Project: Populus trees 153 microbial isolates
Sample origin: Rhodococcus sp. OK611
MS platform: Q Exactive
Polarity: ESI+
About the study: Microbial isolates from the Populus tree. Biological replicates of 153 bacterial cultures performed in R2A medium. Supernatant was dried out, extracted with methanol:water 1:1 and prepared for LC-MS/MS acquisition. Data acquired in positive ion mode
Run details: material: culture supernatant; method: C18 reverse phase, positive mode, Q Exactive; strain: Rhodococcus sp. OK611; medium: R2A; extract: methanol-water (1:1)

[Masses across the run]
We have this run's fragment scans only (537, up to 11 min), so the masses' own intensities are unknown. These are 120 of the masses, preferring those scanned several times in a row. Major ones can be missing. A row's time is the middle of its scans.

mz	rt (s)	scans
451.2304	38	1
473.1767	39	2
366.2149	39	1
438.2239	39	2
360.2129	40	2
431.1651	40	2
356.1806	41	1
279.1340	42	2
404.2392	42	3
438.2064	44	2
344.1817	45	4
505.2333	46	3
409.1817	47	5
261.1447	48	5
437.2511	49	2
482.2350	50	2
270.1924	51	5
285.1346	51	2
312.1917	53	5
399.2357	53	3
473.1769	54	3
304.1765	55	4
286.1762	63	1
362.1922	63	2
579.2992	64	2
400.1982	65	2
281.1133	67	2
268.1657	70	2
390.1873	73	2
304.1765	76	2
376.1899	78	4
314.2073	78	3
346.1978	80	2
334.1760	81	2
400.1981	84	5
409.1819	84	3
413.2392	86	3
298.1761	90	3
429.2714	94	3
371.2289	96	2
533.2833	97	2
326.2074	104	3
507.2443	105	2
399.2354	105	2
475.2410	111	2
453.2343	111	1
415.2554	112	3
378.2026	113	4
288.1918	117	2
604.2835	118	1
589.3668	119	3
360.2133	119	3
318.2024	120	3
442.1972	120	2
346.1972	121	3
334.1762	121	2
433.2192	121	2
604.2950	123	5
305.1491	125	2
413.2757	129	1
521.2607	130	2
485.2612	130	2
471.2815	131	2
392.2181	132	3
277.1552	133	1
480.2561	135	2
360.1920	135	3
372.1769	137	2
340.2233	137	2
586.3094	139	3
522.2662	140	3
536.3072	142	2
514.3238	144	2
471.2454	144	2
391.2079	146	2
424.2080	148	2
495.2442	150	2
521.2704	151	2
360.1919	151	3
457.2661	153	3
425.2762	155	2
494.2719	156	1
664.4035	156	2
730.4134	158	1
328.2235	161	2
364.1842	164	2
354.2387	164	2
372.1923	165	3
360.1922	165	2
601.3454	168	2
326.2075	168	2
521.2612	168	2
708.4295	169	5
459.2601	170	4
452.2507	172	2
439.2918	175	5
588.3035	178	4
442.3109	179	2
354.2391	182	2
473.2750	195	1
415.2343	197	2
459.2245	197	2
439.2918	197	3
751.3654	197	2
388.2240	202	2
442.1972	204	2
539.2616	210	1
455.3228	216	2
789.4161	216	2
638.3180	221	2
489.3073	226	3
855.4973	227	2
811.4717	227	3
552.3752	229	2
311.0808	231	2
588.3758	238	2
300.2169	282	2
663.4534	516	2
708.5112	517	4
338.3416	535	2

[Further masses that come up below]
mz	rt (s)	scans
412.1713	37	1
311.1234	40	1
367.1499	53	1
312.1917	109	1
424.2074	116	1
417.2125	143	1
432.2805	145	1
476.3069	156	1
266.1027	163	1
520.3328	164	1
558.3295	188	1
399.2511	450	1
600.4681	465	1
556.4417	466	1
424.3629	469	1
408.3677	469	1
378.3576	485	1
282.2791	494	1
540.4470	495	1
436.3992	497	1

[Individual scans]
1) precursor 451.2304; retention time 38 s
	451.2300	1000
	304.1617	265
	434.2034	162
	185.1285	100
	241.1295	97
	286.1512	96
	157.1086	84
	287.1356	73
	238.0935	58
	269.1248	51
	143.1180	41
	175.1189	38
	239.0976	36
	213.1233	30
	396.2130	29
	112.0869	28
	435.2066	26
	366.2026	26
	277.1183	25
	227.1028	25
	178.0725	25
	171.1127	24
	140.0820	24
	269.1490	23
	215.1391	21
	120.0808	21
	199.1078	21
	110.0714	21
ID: Tentatively Arg-Glu-Phe, NC(N)=NCCCC(N)C(=O)NC(CCC(=O)O)C(=O)NC(Cc1ccccc1)C(=O)O or a related isomer (C20H30N6O6, [M+H]+). Confidence 0.52.
Annotated peaks: 451.2300 precursor; 434.2034 C20H28N5O6+; 396.2130 C19H30N3O6+; 366.2026 C18H28N3O5+; 304.1617 C11H22N5O5+; 287.1356 C11H19N4O5+; 286.1512 C11H20N5O4+; 277.1183 C14H17N2O4+; 269.1490 C13H21N2O4+; 269.1248 C11H17N4O4+; 241.1295 C10H17N4O3+; 238.0935 C9H12N5O3+; 227.1028 C10H15N2O4+; 215.1391 C10H19N2O3+; 213.1233 C10H17N2O3+; 199.1078 C9H15N2O3+; 185.1285 C9H17N2O2+; 178.0725 C7H8N5O+; 175.1189 C6H15N4O2+; 171.1127 C8H15N2O2+; 157.1086 C6H13N4O+; 143.1180 C7H15N2O+; 140.0820 C6H10N3O+; 112.0869 C5H10N3+; 110.0714 C5H8N3+
Chance of each structure for C20H30N6O6 [M+H]+: Arg-Glu-Phe, NC(N)=NCCCC(N)C(=O)NC(CCC(=O)O)C(=O)NC(Cc1ccccc1)C(=O)O: 0.22; other: 0.78

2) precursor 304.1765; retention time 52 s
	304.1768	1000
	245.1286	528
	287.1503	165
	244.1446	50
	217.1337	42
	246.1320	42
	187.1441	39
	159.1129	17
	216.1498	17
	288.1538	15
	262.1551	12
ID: Tentatively N=C(N)NCCCC1NC(=O)C(Cc2ccccc2)NC1=O or a related isomer (C15H21N5O2, [M+H]+). Confidence 0.65. Likely class: Carboxylic acids and derivatives.
Annotated peaks: 304.1768 precursor; 287.1503 C15H19N4O2+; 245.1286 C14H17N2O2+; 244.1446 C14H18N3O+; 217.1337 C13H17N2O+; 187.1441 C9H19N2O2+

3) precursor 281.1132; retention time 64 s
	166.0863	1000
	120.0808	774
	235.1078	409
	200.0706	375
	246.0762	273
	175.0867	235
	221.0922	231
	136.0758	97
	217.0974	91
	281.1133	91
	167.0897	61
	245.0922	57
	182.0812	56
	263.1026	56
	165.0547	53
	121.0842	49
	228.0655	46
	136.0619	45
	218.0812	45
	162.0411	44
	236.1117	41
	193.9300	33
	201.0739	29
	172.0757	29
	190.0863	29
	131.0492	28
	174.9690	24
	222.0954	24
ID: Asp-Phe, C13H16N2O5, [M+H]+, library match (level 2). SMILES NC(CC(=O)O)C(=O)NC(Cc1ccccc1)C(=O)O.
Annotated peaks: 281.1133 precursor; 263.1026 C13H15N2O4+; 246.0762 C13H12NO4+; 245.0922 C13H13N2O3+; 235.1078 C12H15N2O3+; 228.0655 C13H10NO3+; 221.0922 C11H13N2O3+ (piece *C(N)C(=O)NC(Cc1ccccc1)C(=O)O); 218.0812 C12H12NO3+; 217.0974 C12H13N2O2+; 200.0706 C12H10NO2+; 190.0863 C11H12NO2+; 175.0867 C10H11N2O+; 172.0757 C11H10NO+; 166.0863 C9H12NO2+ (piece *NC(Cc1ccccc1)C(=O)O); 131.0492 C9H7O+

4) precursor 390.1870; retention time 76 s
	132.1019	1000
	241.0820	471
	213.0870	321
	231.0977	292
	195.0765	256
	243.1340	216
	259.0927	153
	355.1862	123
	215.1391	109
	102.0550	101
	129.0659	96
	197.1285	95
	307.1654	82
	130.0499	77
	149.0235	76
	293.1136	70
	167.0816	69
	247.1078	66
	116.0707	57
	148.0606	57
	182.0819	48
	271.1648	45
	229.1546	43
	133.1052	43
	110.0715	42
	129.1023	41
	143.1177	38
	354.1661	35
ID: Tentatively Glu-Ile-Glu, CCC(C)C(NC(=O)C(N)CCC(=O)O)C(=O)NC(CCC(=O)O)C(=O)O or a related isomer (C16H27N3O8, [M+H]+). Confidence 0.51.
Annotated peaks: 293.1136 C14H17N2O5+; 271.1648 C13H23N2O4+; 259.0927 C10H15N2O6+; 247.1078 C13H15N2O3+; 243.1340 C11H19N2O4+; 241.0820 C10H13N2O5+; 231.0977 C9H15N2O5+; 229.1546 C11H21N2O3+; 215.1391 C10H19N2O3+; 213.0870 C9H13N2O4+; 197.1285 C10H17N2O2+; 195.0765 C9H11N2O3+; 182.0819 C9H12NO3+; 167.0816 C8H11N2O2+; 149.0235 C8H5O3+; 148.0606 C5H10NO4+; 132.1019 C6H14NO2+; 130.0499 C5H8NO3+; 129.1023 C6H13N2O+; 129.0659 C5H9N2O2+; 116.0707 C5H10NO2+; 110.0715 C5H8N3+; 102.0550 C4H8NO2+

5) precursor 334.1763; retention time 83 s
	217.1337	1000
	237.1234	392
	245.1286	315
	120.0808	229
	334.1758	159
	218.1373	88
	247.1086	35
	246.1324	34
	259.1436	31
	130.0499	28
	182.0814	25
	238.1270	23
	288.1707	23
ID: Tentatively Pro-Phe-Ala, CC(NC(=O)C(Cc1ccccc1)NC(=O)C1CCCN1)C(=O)O or a related isomer (C17H23N3O4, [M+H]+). Confidence 0.52. Likely class: Polypeptides.
Annotated peaks: 334.1758 precursor; 245.1286 C14H17N2O2+; 237.1234 C12H17N2O3+; 217.1337 C13H17N2O+
Chance of each structure for C17H23N3O4 [M+H]+: Pro-Phe-Ala, CC(NC(=O)C(Cc1ccccc1)NC(=O)C1CCCN1)C(=O)O: 0.35; other: 0.65

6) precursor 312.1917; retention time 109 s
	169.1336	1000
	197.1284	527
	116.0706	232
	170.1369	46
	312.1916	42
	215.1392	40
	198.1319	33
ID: Tentatively Pro-Val-Pro, CC(C)C(NC(=O)C1CCCN1)C(=O)N1CCCC1C(=O)O or a related isomer (C15H25N3O4, [M+H]+). Confidence 0.52. Likely class: Carboxylic acids and derivatives.
Annotated peaks: 312.1916 precursor; 215.1392 C10H19N2O3+; 197.1284 C10H17N2O2+; 169.1336 C9H17N2O+; 116.0706 C5H10NO2+
Chance of each structure for C15H25N3O4 [M+H]+: Pro-Val-Pro, CC(C)C(NC(=O)C1CCCN1)C(=O)N1CCCC1C(=O)O: 0.30; Val-pro-pro, CC(C)C(N)C(=O)N1CCCC1C(=O)N1CCCC1C(=O)O: 0.11; other: 0.59

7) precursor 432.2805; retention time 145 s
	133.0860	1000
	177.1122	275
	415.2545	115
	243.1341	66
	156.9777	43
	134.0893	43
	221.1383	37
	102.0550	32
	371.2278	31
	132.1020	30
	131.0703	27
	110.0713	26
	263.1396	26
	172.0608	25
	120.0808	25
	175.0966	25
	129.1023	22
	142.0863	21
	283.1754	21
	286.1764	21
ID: Likely Nonaethylene glycol, OCCOCCOCCOCCOCCOCCOCCOCCOCCO (C18H38O10, [M+NH4]+). Confidence 0.88.
Annotated peaks: 415.2545 C18H39O10+; 177.1122 C8H17O4+ (piece *CCOCCOCCOCCO); 133.0860 C6H13O3+ (piece *CCOCCOCCO)
Chance of each structure for C18H38O10 [M+NH4]+: Nonaethylene glycol, OCCOCCOCCOCCOCCOCCOCCOCCOCCO: 0.88; other: 0.12

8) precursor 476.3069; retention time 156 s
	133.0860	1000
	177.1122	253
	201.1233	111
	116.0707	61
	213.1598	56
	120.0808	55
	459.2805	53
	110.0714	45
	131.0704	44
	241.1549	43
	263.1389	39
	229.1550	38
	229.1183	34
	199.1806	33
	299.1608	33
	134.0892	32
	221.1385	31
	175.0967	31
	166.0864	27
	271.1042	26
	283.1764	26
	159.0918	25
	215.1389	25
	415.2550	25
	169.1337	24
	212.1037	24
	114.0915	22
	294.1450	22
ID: Likely decaethylene glycol, OCCOCCOCCOCCOCCOCCOCCOCCOCCOCCO or a close isomer (C20H42O11, [M+NH4]+). Confidence 0.81.
Annotated peaks: 459.2805 C20H43O11+; 177.1122 C8H17O4+; 133.0860 C6H13O3+; 131.0704 C6H11O3+
Chance of each structure for C20H42O11 [M+NH4]+: decaethylene glycol, OCCOCCOCCOCCOCCOCCOCCOCCOCCOCCO: 0.37; other: 0.63

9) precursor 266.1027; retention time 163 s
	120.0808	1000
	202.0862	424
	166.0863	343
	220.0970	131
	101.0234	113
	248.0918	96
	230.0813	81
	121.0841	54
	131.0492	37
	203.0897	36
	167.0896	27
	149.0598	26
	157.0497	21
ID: Likely N-succinyl-phenylalanine, O=C(O)CCC(=O)NC(Cc1ccccc1)C(=O)O (C13H15NO5, [M+H]+). Confidence 0.74. Likely class: Carboxylic acids and derivatives.
Annotated peaks: 248.0918 C13H14NO4+; 230.0813 C13H12NO3+; 220.0970 C12H14NO3+; 202.0862 C12H12NO2+; 166.0863 C9H12NO2+ (piece *NC(Cc1ccccc1)C(=O)O); 101.0234 C4H5O3+ (piece *C(=O)CCC(=O)O)
Chance of each structure for C13H15NO5 [M+H]+: N-succinyl-phenylalanine, O=C(O)CCC(=O)NC(Cc1ccccc1)C(=O)O: 0.74; other: 0.26

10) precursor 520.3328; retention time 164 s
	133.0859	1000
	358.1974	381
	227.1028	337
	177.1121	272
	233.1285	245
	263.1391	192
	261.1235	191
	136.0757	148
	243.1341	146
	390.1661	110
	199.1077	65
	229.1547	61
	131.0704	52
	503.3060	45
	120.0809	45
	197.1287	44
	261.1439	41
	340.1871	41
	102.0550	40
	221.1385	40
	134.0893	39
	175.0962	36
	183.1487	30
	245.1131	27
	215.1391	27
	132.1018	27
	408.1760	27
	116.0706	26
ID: Likely undecaethylene glycol, OCCOCCOCCOCCOCCOCCOCCOCCOCCOCCOCCO or a close isomer (C22H46O12, [M+NH4]+). Some main peaks are unassigned, so the spectrum may be mixed.

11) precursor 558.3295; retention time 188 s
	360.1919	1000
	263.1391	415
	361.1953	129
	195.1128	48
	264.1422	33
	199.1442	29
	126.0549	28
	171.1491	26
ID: Likely CC(C)C(N)C(=O)NC(C(=O)N1CCCC1C(=O)N1CCCC1C(=O)NC(Cc1ccccc1)C(=O)O)C(C)C or a close isomer (C29H43N5O6, [M+H]+). Confidence 0.78. Likely class: Polypeptides.
Annotated peaks: 360.1919 C19H26N3O4+; 263.1391 C14H19N2O3+; 195.1128 C10H15N2O2+

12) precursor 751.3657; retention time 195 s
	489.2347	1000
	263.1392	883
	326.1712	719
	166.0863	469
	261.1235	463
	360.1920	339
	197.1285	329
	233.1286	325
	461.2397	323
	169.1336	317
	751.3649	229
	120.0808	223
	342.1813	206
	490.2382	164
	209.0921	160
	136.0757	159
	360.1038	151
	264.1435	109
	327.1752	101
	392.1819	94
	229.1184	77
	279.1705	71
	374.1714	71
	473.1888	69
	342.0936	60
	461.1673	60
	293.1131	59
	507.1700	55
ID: Likely CC(C)C(NC(=O)C1CCCN1C(=O)C(N)Cc1ccc(O)cc1)C(=O)NC(CCC(=O)O)C(=O)N1CCCC1C(=O)NC(Cc1ccccc1)C(=O)O or a close isomer (C38H50N6O10, [M+H]+). Confidence 0.78. Likely class: Carboxylic acids and derivatives.
Annotated peaks: 751.3649 precursor; 489.2347 C24H33N4O7+; 473.1888 C19H29N4O10+; 461.1673 C21H25N4O8+; 392.1819 C19H26N3O6+; 374.1714 C19H24N3O5+; 360.1920 C19H26N3O4+; 360.1038 C13H18N3O9+; 342.1813 C19H24N3O3+; 342.0936 C13H16N3O8+; 326.1712 C15H24N3O5+; 293.1131 C14H17N2O5+; 279.1705 C15H23N2O3+; 263.1392 C14H19N2O3+; 261.1235 C14H17N2O3+; 233.1286 C13H17N2O2+; 229.1184 C10H17N2O4+; 209.0921 C10H13N2O3+; 197.1285 C10H17N2O2+; 169.1336 C9H17N2O+; 166.0863 C9H12NO2+; 136.0757 C8H10NO+

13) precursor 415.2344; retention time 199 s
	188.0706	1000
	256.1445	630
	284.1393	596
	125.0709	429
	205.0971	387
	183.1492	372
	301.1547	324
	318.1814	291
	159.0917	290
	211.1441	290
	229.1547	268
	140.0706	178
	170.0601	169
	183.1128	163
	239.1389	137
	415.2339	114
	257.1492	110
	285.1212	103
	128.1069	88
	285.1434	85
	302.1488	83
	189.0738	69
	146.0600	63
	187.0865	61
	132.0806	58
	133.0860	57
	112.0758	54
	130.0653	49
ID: Tentatively CCC(C)C(NC(=O)C(Cc1c[nH]c2ccccc12)NC(=O)C1CCCN1)C(=O)O or a related isomer (C22H30N4O4, [M+H]+). Confidence 0.51. Likely class: Carboxylic acids and derivatives.
Annotated peaks: 415.2339 precursor; 318.1814 C17H24N3O3+; 301.1547 C17H21N2O3+; 284.1393 C16H18N3O2+; 256.1445 C15H18N3O+; 239.1389 C12H19N2O3+; 229.1547 C11H21N2O3+; 211.1441 C11H19N2O2+; 205.0971 C11H13N2O2+; 188.0706 C11H10NO2+; 187.0865 C11H11N2O+; 183.1492 C10H19N2O+; 183.1128 C9H15N2O2+; 170.0601 C11H8NO+; 159.0917 C10H11N2+; 146.0600 C9H8NO+; 140.0706 C7H10NO2+; 132.0806 C9H10N+; 130.0653 C9H8N+; 128.1069 C7H14NO+; 125.0709 C6H9N2O+; 112.0758 C6H10NO+

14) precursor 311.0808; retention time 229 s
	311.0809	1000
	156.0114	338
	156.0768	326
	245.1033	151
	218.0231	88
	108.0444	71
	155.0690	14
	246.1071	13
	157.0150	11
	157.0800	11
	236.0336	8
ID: Sulfadimethoxine, C12H14N4O4S, [M+H]+, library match (level 2). SMILES c1cc(N)ccc1S(=O)(=O)Nc1cc(OC)nc(OC)n1.
Annotated peaks: 311.0809 precursor; 245.1033 C12H13N4O2+; 218.0231 C6H8N3O4S+ (piece *S(=O)(=O)Nc1cc(OC)nc(OC)n1); 156.0768 C6H10N3O2+ (piece *Nc1cc(OC)nc(OC)n1); 156.0114 C6H6NO2S+ (piece *S(=O)(=O)c1ccc(N)cc1); 108.0444 C6H6NO+

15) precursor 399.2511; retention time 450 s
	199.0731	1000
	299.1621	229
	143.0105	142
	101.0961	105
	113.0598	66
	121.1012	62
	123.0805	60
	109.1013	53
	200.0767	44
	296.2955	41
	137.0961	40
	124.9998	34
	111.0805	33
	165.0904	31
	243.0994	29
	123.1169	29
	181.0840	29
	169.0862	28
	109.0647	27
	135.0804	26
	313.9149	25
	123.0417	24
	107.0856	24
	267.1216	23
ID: [M+H]+ of C18H39O7P. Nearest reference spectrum Tri(butoxyethyl)phosphate, CCCCOCCOP(=O)(OCCOCCCC)OCCOCCCC; the fit is partial, so an isomer is as likely.
Annotated peaks: 299.1621 C12H28O6P+; 243.0994 C8H20O6P+; 199.0731 C6H16O5P+; 143.0105 C2H8O5P+; 124.9998 C2H6O4P+

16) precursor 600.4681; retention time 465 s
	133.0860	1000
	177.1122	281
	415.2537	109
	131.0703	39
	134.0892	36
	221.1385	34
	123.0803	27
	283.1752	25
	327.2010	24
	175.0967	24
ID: Likely Polidocanol, CCCCCCCCCCCCOCCOCCOCCOCCOCCOCCOCCOCCOCCO or a close isomer (C30H62O10, [M+NH4]+). Confidence 0.76.
Annotated peaks: 415.2537 C18H39O10+; 177.1122 C8H17O4+; 133.0860 C6H13O3+

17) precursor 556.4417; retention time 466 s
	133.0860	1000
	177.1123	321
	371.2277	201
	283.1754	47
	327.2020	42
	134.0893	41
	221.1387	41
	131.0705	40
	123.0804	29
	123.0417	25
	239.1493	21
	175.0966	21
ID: Tentatively Octaethylene glycol monododecyl ether, CCCCCCCCCCCCOCCOCCOCCOCCOCCOCCOCCOCCO or a related isomer (C28H58O9, [M+NH4]+). Confidence 0.68. Likely class: Organooxygen compounds.
Annotated peaks: 371.2277 C16H35O9+; 327.2020 C14H31O8+; 283.1754 C12H27O7+; 221.1387 C10H21O5+; 177.1123 C8H17O4+; 133.0860 C6H13O3+

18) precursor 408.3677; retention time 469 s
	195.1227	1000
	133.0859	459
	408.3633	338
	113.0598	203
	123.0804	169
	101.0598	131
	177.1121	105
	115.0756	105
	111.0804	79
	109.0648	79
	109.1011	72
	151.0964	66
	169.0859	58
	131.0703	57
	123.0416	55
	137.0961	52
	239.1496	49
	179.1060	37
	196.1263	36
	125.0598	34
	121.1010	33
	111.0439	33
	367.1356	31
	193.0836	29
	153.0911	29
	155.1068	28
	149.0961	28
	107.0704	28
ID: Tentatively 2-[2-[2-(2-tetradecoxyethoxy)ethoxy]ethoxy]ethanol, CCCCCCCCCCCCCCOCCOCCOCCOCCO or a related isomer (C22H46O5, [M+NH4]+). Confidence 0.68.
Annotated peaks: 195.1227 C8H19O5+; 151.0964 C6H15O4+; 137.0961 C9H13O+; 131.0703 C6H11O3+; 123.0804 C8H11O+; 115.0756 C6H11O2+; 113.0598 C6H9O2+; 111.0804 C7H11O+; 109.1011 C8H13+; 109.0648 C7H9O+; 101.0598 C5H9O2+

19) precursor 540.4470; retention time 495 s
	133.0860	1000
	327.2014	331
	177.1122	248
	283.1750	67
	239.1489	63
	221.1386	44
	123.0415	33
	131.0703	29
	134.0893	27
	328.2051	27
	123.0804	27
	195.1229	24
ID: Tentatively CCCCCCCCCCCCCCOCCOCCOCCOCCOCCOCCOCCO or a related isomer (C28H58O8, [M+NH4]+). Confidence 0.51. Likely class: Organooxygen compounds.
Annotated peaks: 327.2014 C14H31O8+; 283.1750 C12H27O7+; 239.1489 C10H23O6+

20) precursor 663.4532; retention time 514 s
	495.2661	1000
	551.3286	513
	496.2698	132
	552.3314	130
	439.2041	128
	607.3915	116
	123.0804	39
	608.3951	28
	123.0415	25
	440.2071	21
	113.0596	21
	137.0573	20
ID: [M+H]+ of Tris(2,4-di-tert-butylphenyl)phosphate (C42H63O4P); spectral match. CC(C)(C)c1ccc(OP(=O)(Oc2ccc(C(C)(C)C)cc2C(C)(C)C)Oc2ccc(C(C)(C)C)cc2C(C)(C)C)c(C(C)(C)C)c1. Class: Organic acids and derivatives > Organic phosphoric acids and derivatives.
Annotated peaks: 607.3915 C38H56O4P+; 551.3286 C34H48O4P+; 495.2661 C30H40O4P+; 439.2041 C26H32O4P+

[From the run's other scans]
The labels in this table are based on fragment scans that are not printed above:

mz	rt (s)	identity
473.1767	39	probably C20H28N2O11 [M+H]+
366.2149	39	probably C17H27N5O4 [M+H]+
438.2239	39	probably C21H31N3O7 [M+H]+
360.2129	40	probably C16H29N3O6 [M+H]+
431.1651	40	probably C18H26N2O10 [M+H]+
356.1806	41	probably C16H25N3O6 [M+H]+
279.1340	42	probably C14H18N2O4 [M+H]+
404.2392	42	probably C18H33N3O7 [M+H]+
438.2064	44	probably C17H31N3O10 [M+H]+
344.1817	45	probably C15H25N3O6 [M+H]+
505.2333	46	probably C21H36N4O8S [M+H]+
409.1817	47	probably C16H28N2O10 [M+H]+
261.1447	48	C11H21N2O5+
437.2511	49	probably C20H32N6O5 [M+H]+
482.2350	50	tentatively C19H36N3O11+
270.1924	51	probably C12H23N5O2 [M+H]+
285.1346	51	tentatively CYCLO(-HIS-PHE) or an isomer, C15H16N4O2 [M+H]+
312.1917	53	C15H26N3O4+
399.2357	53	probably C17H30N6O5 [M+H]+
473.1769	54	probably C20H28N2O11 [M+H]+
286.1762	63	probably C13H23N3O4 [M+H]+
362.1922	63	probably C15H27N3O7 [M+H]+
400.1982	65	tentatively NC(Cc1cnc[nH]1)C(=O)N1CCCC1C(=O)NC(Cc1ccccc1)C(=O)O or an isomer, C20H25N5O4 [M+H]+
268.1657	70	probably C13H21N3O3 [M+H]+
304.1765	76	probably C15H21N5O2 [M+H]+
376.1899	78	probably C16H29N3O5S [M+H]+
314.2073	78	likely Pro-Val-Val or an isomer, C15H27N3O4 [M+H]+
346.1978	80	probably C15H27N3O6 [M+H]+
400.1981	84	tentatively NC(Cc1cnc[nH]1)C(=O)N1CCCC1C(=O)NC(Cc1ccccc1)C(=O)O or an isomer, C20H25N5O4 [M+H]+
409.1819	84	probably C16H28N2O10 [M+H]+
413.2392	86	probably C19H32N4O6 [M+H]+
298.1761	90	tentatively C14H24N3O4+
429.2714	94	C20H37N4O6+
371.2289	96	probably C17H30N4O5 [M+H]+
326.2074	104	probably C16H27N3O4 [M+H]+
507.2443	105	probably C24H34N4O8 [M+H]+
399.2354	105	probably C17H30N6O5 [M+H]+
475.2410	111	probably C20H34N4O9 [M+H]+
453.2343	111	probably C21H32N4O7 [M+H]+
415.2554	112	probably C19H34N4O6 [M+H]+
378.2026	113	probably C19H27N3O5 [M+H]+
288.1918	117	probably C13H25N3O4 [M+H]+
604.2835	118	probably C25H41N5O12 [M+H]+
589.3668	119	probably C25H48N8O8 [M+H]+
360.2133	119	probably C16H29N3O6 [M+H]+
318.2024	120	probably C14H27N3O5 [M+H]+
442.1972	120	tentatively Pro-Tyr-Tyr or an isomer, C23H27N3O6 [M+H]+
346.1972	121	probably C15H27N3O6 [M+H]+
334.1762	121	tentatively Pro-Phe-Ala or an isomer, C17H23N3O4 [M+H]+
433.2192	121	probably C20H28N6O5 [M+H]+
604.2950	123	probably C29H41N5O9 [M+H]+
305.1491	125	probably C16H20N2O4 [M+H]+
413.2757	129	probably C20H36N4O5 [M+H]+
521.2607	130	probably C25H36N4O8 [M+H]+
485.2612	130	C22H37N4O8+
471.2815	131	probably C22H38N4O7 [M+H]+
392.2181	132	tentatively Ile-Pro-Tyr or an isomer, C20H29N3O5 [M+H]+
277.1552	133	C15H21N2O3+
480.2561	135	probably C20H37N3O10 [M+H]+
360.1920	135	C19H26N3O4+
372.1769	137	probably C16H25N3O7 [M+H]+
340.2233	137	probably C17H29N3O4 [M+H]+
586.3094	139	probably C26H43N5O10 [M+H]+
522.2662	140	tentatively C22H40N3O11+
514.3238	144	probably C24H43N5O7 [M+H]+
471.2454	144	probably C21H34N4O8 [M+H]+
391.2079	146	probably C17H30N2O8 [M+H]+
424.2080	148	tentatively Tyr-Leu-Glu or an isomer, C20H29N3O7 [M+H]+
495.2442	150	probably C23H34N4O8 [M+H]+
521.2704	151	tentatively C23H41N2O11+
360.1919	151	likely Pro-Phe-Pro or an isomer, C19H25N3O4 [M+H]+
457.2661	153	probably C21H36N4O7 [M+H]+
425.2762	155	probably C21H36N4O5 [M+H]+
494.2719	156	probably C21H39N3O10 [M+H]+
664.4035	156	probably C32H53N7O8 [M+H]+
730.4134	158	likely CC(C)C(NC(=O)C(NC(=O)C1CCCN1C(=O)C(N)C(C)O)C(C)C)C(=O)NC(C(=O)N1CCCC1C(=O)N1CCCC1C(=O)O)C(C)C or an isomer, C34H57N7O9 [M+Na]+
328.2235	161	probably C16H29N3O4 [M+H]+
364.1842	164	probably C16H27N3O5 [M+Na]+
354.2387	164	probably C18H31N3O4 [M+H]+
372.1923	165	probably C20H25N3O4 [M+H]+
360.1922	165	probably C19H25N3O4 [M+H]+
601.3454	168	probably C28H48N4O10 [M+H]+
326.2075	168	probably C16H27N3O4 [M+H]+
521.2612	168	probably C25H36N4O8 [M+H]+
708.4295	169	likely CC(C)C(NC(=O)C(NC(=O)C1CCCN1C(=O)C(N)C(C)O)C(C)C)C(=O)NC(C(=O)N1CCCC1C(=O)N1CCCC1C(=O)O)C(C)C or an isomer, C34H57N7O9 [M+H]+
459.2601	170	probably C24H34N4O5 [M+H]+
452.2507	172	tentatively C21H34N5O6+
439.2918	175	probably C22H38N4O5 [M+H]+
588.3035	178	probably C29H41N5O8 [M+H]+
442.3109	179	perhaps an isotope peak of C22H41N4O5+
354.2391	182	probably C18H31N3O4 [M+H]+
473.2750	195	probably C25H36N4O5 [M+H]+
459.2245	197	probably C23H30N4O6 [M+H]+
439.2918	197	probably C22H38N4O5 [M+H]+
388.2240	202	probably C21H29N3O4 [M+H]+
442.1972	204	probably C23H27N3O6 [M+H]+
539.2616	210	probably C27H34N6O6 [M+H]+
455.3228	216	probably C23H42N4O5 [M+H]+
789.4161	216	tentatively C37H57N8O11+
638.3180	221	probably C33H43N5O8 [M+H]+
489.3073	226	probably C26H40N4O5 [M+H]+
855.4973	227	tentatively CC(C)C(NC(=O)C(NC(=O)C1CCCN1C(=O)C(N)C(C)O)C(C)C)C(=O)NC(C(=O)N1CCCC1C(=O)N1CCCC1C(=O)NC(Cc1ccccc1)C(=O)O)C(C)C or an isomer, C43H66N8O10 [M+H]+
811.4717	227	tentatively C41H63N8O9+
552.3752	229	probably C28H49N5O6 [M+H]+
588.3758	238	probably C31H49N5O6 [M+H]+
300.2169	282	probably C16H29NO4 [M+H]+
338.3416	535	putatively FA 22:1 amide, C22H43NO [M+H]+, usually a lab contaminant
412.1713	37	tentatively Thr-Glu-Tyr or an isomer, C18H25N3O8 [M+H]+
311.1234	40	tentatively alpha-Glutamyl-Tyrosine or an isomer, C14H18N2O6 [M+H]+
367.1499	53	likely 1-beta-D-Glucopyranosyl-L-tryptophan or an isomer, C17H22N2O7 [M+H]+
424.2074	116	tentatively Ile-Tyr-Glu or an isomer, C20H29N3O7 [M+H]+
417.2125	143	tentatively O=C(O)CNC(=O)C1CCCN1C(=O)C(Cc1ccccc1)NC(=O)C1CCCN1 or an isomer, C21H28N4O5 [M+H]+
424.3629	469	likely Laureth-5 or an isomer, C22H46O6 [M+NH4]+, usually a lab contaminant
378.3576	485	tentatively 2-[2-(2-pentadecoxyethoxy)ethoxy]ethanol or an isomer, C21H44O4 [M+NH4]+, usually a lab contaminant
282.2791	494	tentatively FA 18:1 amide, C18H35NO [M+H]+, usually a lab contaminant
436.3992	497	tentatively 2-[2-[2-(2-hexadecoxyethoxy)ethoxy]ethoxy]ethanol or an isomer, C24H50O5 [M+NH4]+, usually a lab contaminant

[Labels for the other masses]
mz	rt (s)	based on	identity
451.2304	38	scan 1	tentatively Arg-Glu-Phe or an isomer, C20H30N6O6 [M+H]+
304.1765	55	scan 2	tentatively N=C(N)NCCCC1NC(=O)C(Cc2ccccc2)NC1=O or an isomer, C15H21N5O2 [M+H]+
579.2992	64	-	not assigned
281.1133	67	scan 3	putatively Asp-Phe, C13H16N2O5 [M+H]+
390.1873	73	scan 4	tentatively Glu-Ile-Glu or an isomer, C16H27N3O8 [M+H]+
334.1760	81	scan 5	tentatively Pro-Phe-Ala or an isomer, C17H23N3O4 [M+H]+
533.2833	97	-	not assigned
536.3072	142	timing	probably [M+Na]+ of the molecule that gives 514.3238 (C24H43N5O7)
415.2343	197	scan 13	tentatively CCC(C)C(NC(=O)C(Cc1c[nH]c2ccccc12)NC(=O)C1CCCN1)C(=O)O or an isomer, C22H30N4O4 [M+H]+
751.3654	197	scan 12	likely CC(C)C(NC(=O)C1CCCN1C(=O)C(N)Cc1ccc(O)cc1)C(=O)NC(CCC(=O)O)C(=O)N1CCCC1C(=O)NC(Cc1ccccc1)C(=O)O or an isomer, C38H50N6O10 [M+H]+
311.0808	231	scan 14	putatively Sulfadimethoxine, C12H14N4O4S [M+H]+, often an added standard
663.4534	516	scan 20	putatively Tris(2,4-di-tert-butylphenyl)phosphate, C42H63O4P [M+H]+, usually a lab contaminant
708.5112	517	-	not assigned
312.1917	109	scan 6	tentatively Pro-Val-Pro or an isomer, C15H25N3O4 [M+H]+
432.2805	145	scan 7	likely Nonaethylene glycol, C18H38O10 [M+NH4]+, usually a lab contaminant
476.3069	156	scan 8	likely decaethylene glycol or an isomer, C20H42O11 [M+NH4]+, usually a lab contaminant
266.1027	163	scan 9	likely N-succinyl-phenylalanine, C13H15NO5 [M+H]+
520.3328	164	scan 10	likely undecaethylene glycol or an isomer, C22H46O12 [M+NH4]+ (the spectrum may be mixed), usually a lab contaminant
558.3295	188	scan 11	likely CC(C)C(N)C(=O)NC(C(=O)N1CCCC1C(=O)N1CCCC1C(=O)NC(Cc1ccccc1)C(=O)O)C(C)C or an isomer, C29H43N5O6 [M+H]+
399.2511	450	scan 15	tentatively Tri(butoxyethyl)phosphate or an isomer, C18H39O7P [M+H]+, usually a lab contaminant
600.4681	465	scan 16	likely Polidocanol or an isomer, C30H62O10 [M+NH4]+, usually a lab contaminant
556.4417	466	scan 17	tentatively Octaethylene glycol monododecyl ether or an isomer, C28H58O9 [M+NH4]+, usually a lab contaminant
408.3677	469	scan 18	tentatively 2-[2-[2-(2-tetradecoxyethoxy)ethoxy]ethoxy]ethanol or an isomer, C22H46O5 [M+NH4]+, usually a lab contaminant
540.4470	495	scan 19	tentatively CCCCCCCCCCCCCCOCCOCCOCCOCCOCCOCCOCCO or an isomer, C28H58O8 [M+NH4]+, usually a lab contaminant

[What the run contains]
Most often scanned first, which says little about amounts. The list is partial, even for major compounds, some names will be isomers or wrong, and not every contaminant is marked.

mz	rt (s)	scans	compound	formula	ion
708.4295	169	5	likely CC(C)C(NC(=O)C(NC(=O)C1CCCN1C(=O)C(N)C(C)O)C(C)C)C(=O)NC(C(=O)N1CCCC1C(=O)N1CCCC1C(=O)O)C(C)C or an isomer	C34H57N7O9	[M+H]+
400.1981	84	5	tentatively NC(Cc1cnc[nH]1)C(=O)N1CCCC1C(=O)NC(Cc1ccccc1)C(=O)O or an isomer	C20H25N5O4	[M+H]+
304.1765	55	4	tentatively N=C(N)NCCCC1NC(=O)C(Cc2ccccc2)NC1=O or an isomer	C15H21N5O2	[M+H]+
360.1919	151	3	likely Pro-Phe-Pro or an isomer	C19H25N3O4	[M+H]+
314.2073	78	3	likely Pro-Val-Val or an isomer	C15H27N3O4	[M+H]+
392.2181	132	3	tentatively Ile-Pro-Tyr or an isomer	C20H29N3O5	[M+H]+
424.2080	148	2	tentatively Tyr-Leu-Glu or an isomer	C20H29N3O7	[M+H]+
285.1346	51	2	tentatively CYCLO(-HIS-PHE) or an isomer	C15H16N4O2	[M+H]+
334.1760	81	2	tentatively Pro-Phe-Ala or an isomer	C17H23N3O4	[M+H]+
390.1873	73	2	tentatively Glu-Ile-Glu or an isomer	C16H27N3O8	[M+H]+
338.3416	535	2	putatively FA 22:1 amide, usually a lab contaminant	C22H43NO	[M+H]+
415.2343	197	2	tentatively CCC(C)C(NC(=O)C(Cc1c[nH]c2ccccc12)NC(=O)C1CCCN1)C(=O)O or an isomer	C22H30N4O4	[M+H]+
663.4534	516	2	putatively Tris(2,4-di-tert-butylphenyl)phosphate, usually a lab contaminant	C42H63O4P	[M+H]+
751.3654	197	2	likely CC(C)C(NC(=O)C1CCCN1C(=O)C(N)Cc1ccc(O)cc1)C(=O)NC(CCC(=O)O)C(=O)N1CCCC1C(=O)NC(Cc1ccccc1)C(=O)O or an isomer	C38H50N6O10	[M+H]+
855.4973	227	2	tentatively CC(C)C(NC(=O)C(NC(=O)C1CCCN1C(=O)C(N)C(C)O)C(C)C)C(=O)NC(C(=O)N1CCCC1C(=O)N1CCCC1C(=O)NC(Cc1ccccc1)C(=O)O)C(C)C or an isomer	C43H66N8O10	[M+H]+
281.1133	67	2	putatively Asp-Phe	C13H16N2O5	[M+H]+
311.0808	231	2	putatively Sulfadimethoxine, often an added standard	C12H14N4O4S	[M+H]+
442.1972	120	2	tentatively Pro-Tyr-Tyr or an isomer	C23H27N3O6	[M+H]+
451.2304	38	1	tentatively Arg-Glu-Phe or an isomer	C20H30N6O6	[M+H]+
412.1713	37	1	tentatively Thr-Glu-Tyr or an isomer	C18H25N3O8	[M+H]+
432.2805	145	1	likely Nonaethylene glycol, usually a lab contaminant	C18H38O10	[M+NH4]+
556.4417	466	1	tentatively Octaethylene glycol monododecyl ether or an isomer, usually a lab contaminant	C28H58O9	[M+NH4]+
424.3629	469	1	likely Laureth-5 or an isomer, usually a lab contaminant	C22H46O6	[M+NH4]+
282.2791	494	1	tentatively FA 18:1 amide, usually a lab contaminant	C18H35NO	[M+H]+
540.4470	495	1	tentatively CCCCCCCCCCCCCCOCCOCCOCCOCCOCCOCCOCCO or an isomer, usually a lab contaminant	C28H58O8	[M+NH4]+
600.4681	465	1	likely Polidocanol or an isomer, usually a lab contaminant	C30H62O10	[M+NH4]+
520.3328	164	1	likely undecaethylene glycol or an isomer (the spectrum may be mixed), usually a lab contaminant	C22H46O12	[M+NH4]+
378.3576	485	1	tentatively 2-[2-(2-pentadecoxyethoxy)ethoxy]ethanol or an isomer, usually a lab contaminant	C21H44O4	[M+NH4]+
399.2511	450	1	tentatively Tri(butoxyethyl)phosphate or an isomer, usually a lab contaminant	C18H39O7P	[M+H]+
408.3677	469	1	tentatively 2-[2-[2-(2-tetradecoxyethoxy)ethoxy]ethoxy]ethanol or an isomer, usually a lab contaminant	C22H46O5	[M+NH4]+
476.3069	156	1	likely decaethylene glycol or an isomer, usually a lab contaminant	C20H42O11	[M+NH4]+
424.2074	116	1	tentatively Ile-Tyr-Glu or an isomer	C20H29N3O7	[M+H]+
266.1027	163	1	likely N-succinyl-phenylalanine	C13H15NO5	[M+H]+
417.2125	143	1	tentatively O=C(O)CNC(=O)C1CCCN1C(=O)C(Cc1ccccc1)NC(=O)C1CCCN1 or an isomer	C21H28N4O5	[M+H]+
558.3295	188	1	likely CC(C)C(N)C(=O)NC(C(=O)N1CCCC1C(=O)N1CCCC1C(=O)NC(Cc1ccccc1)C(=O)O)C(C)C or an isomer	C29H43N5O6	[M+H]+
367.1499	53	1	likely 1-beta-D-Glucopyranosyl-L-tryptophan or an isomer	C17H22N2O7	[M+H]+
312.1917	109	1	tentatively Pro-Val-Pro or an isomer	C15H25N3O4	[M+H]+
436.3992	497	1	tentatively 2-[2-[2-(2-hexadecoxyethoxy)ethoxy]ethoxy]ethanol or an isomer, usually a lab contaminant	C24H50O5	[M+NH4]+
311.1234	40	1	tentatively alpha-Glutamyl-Tyrosine or an isomer	C14H18N2O6	[M+H]+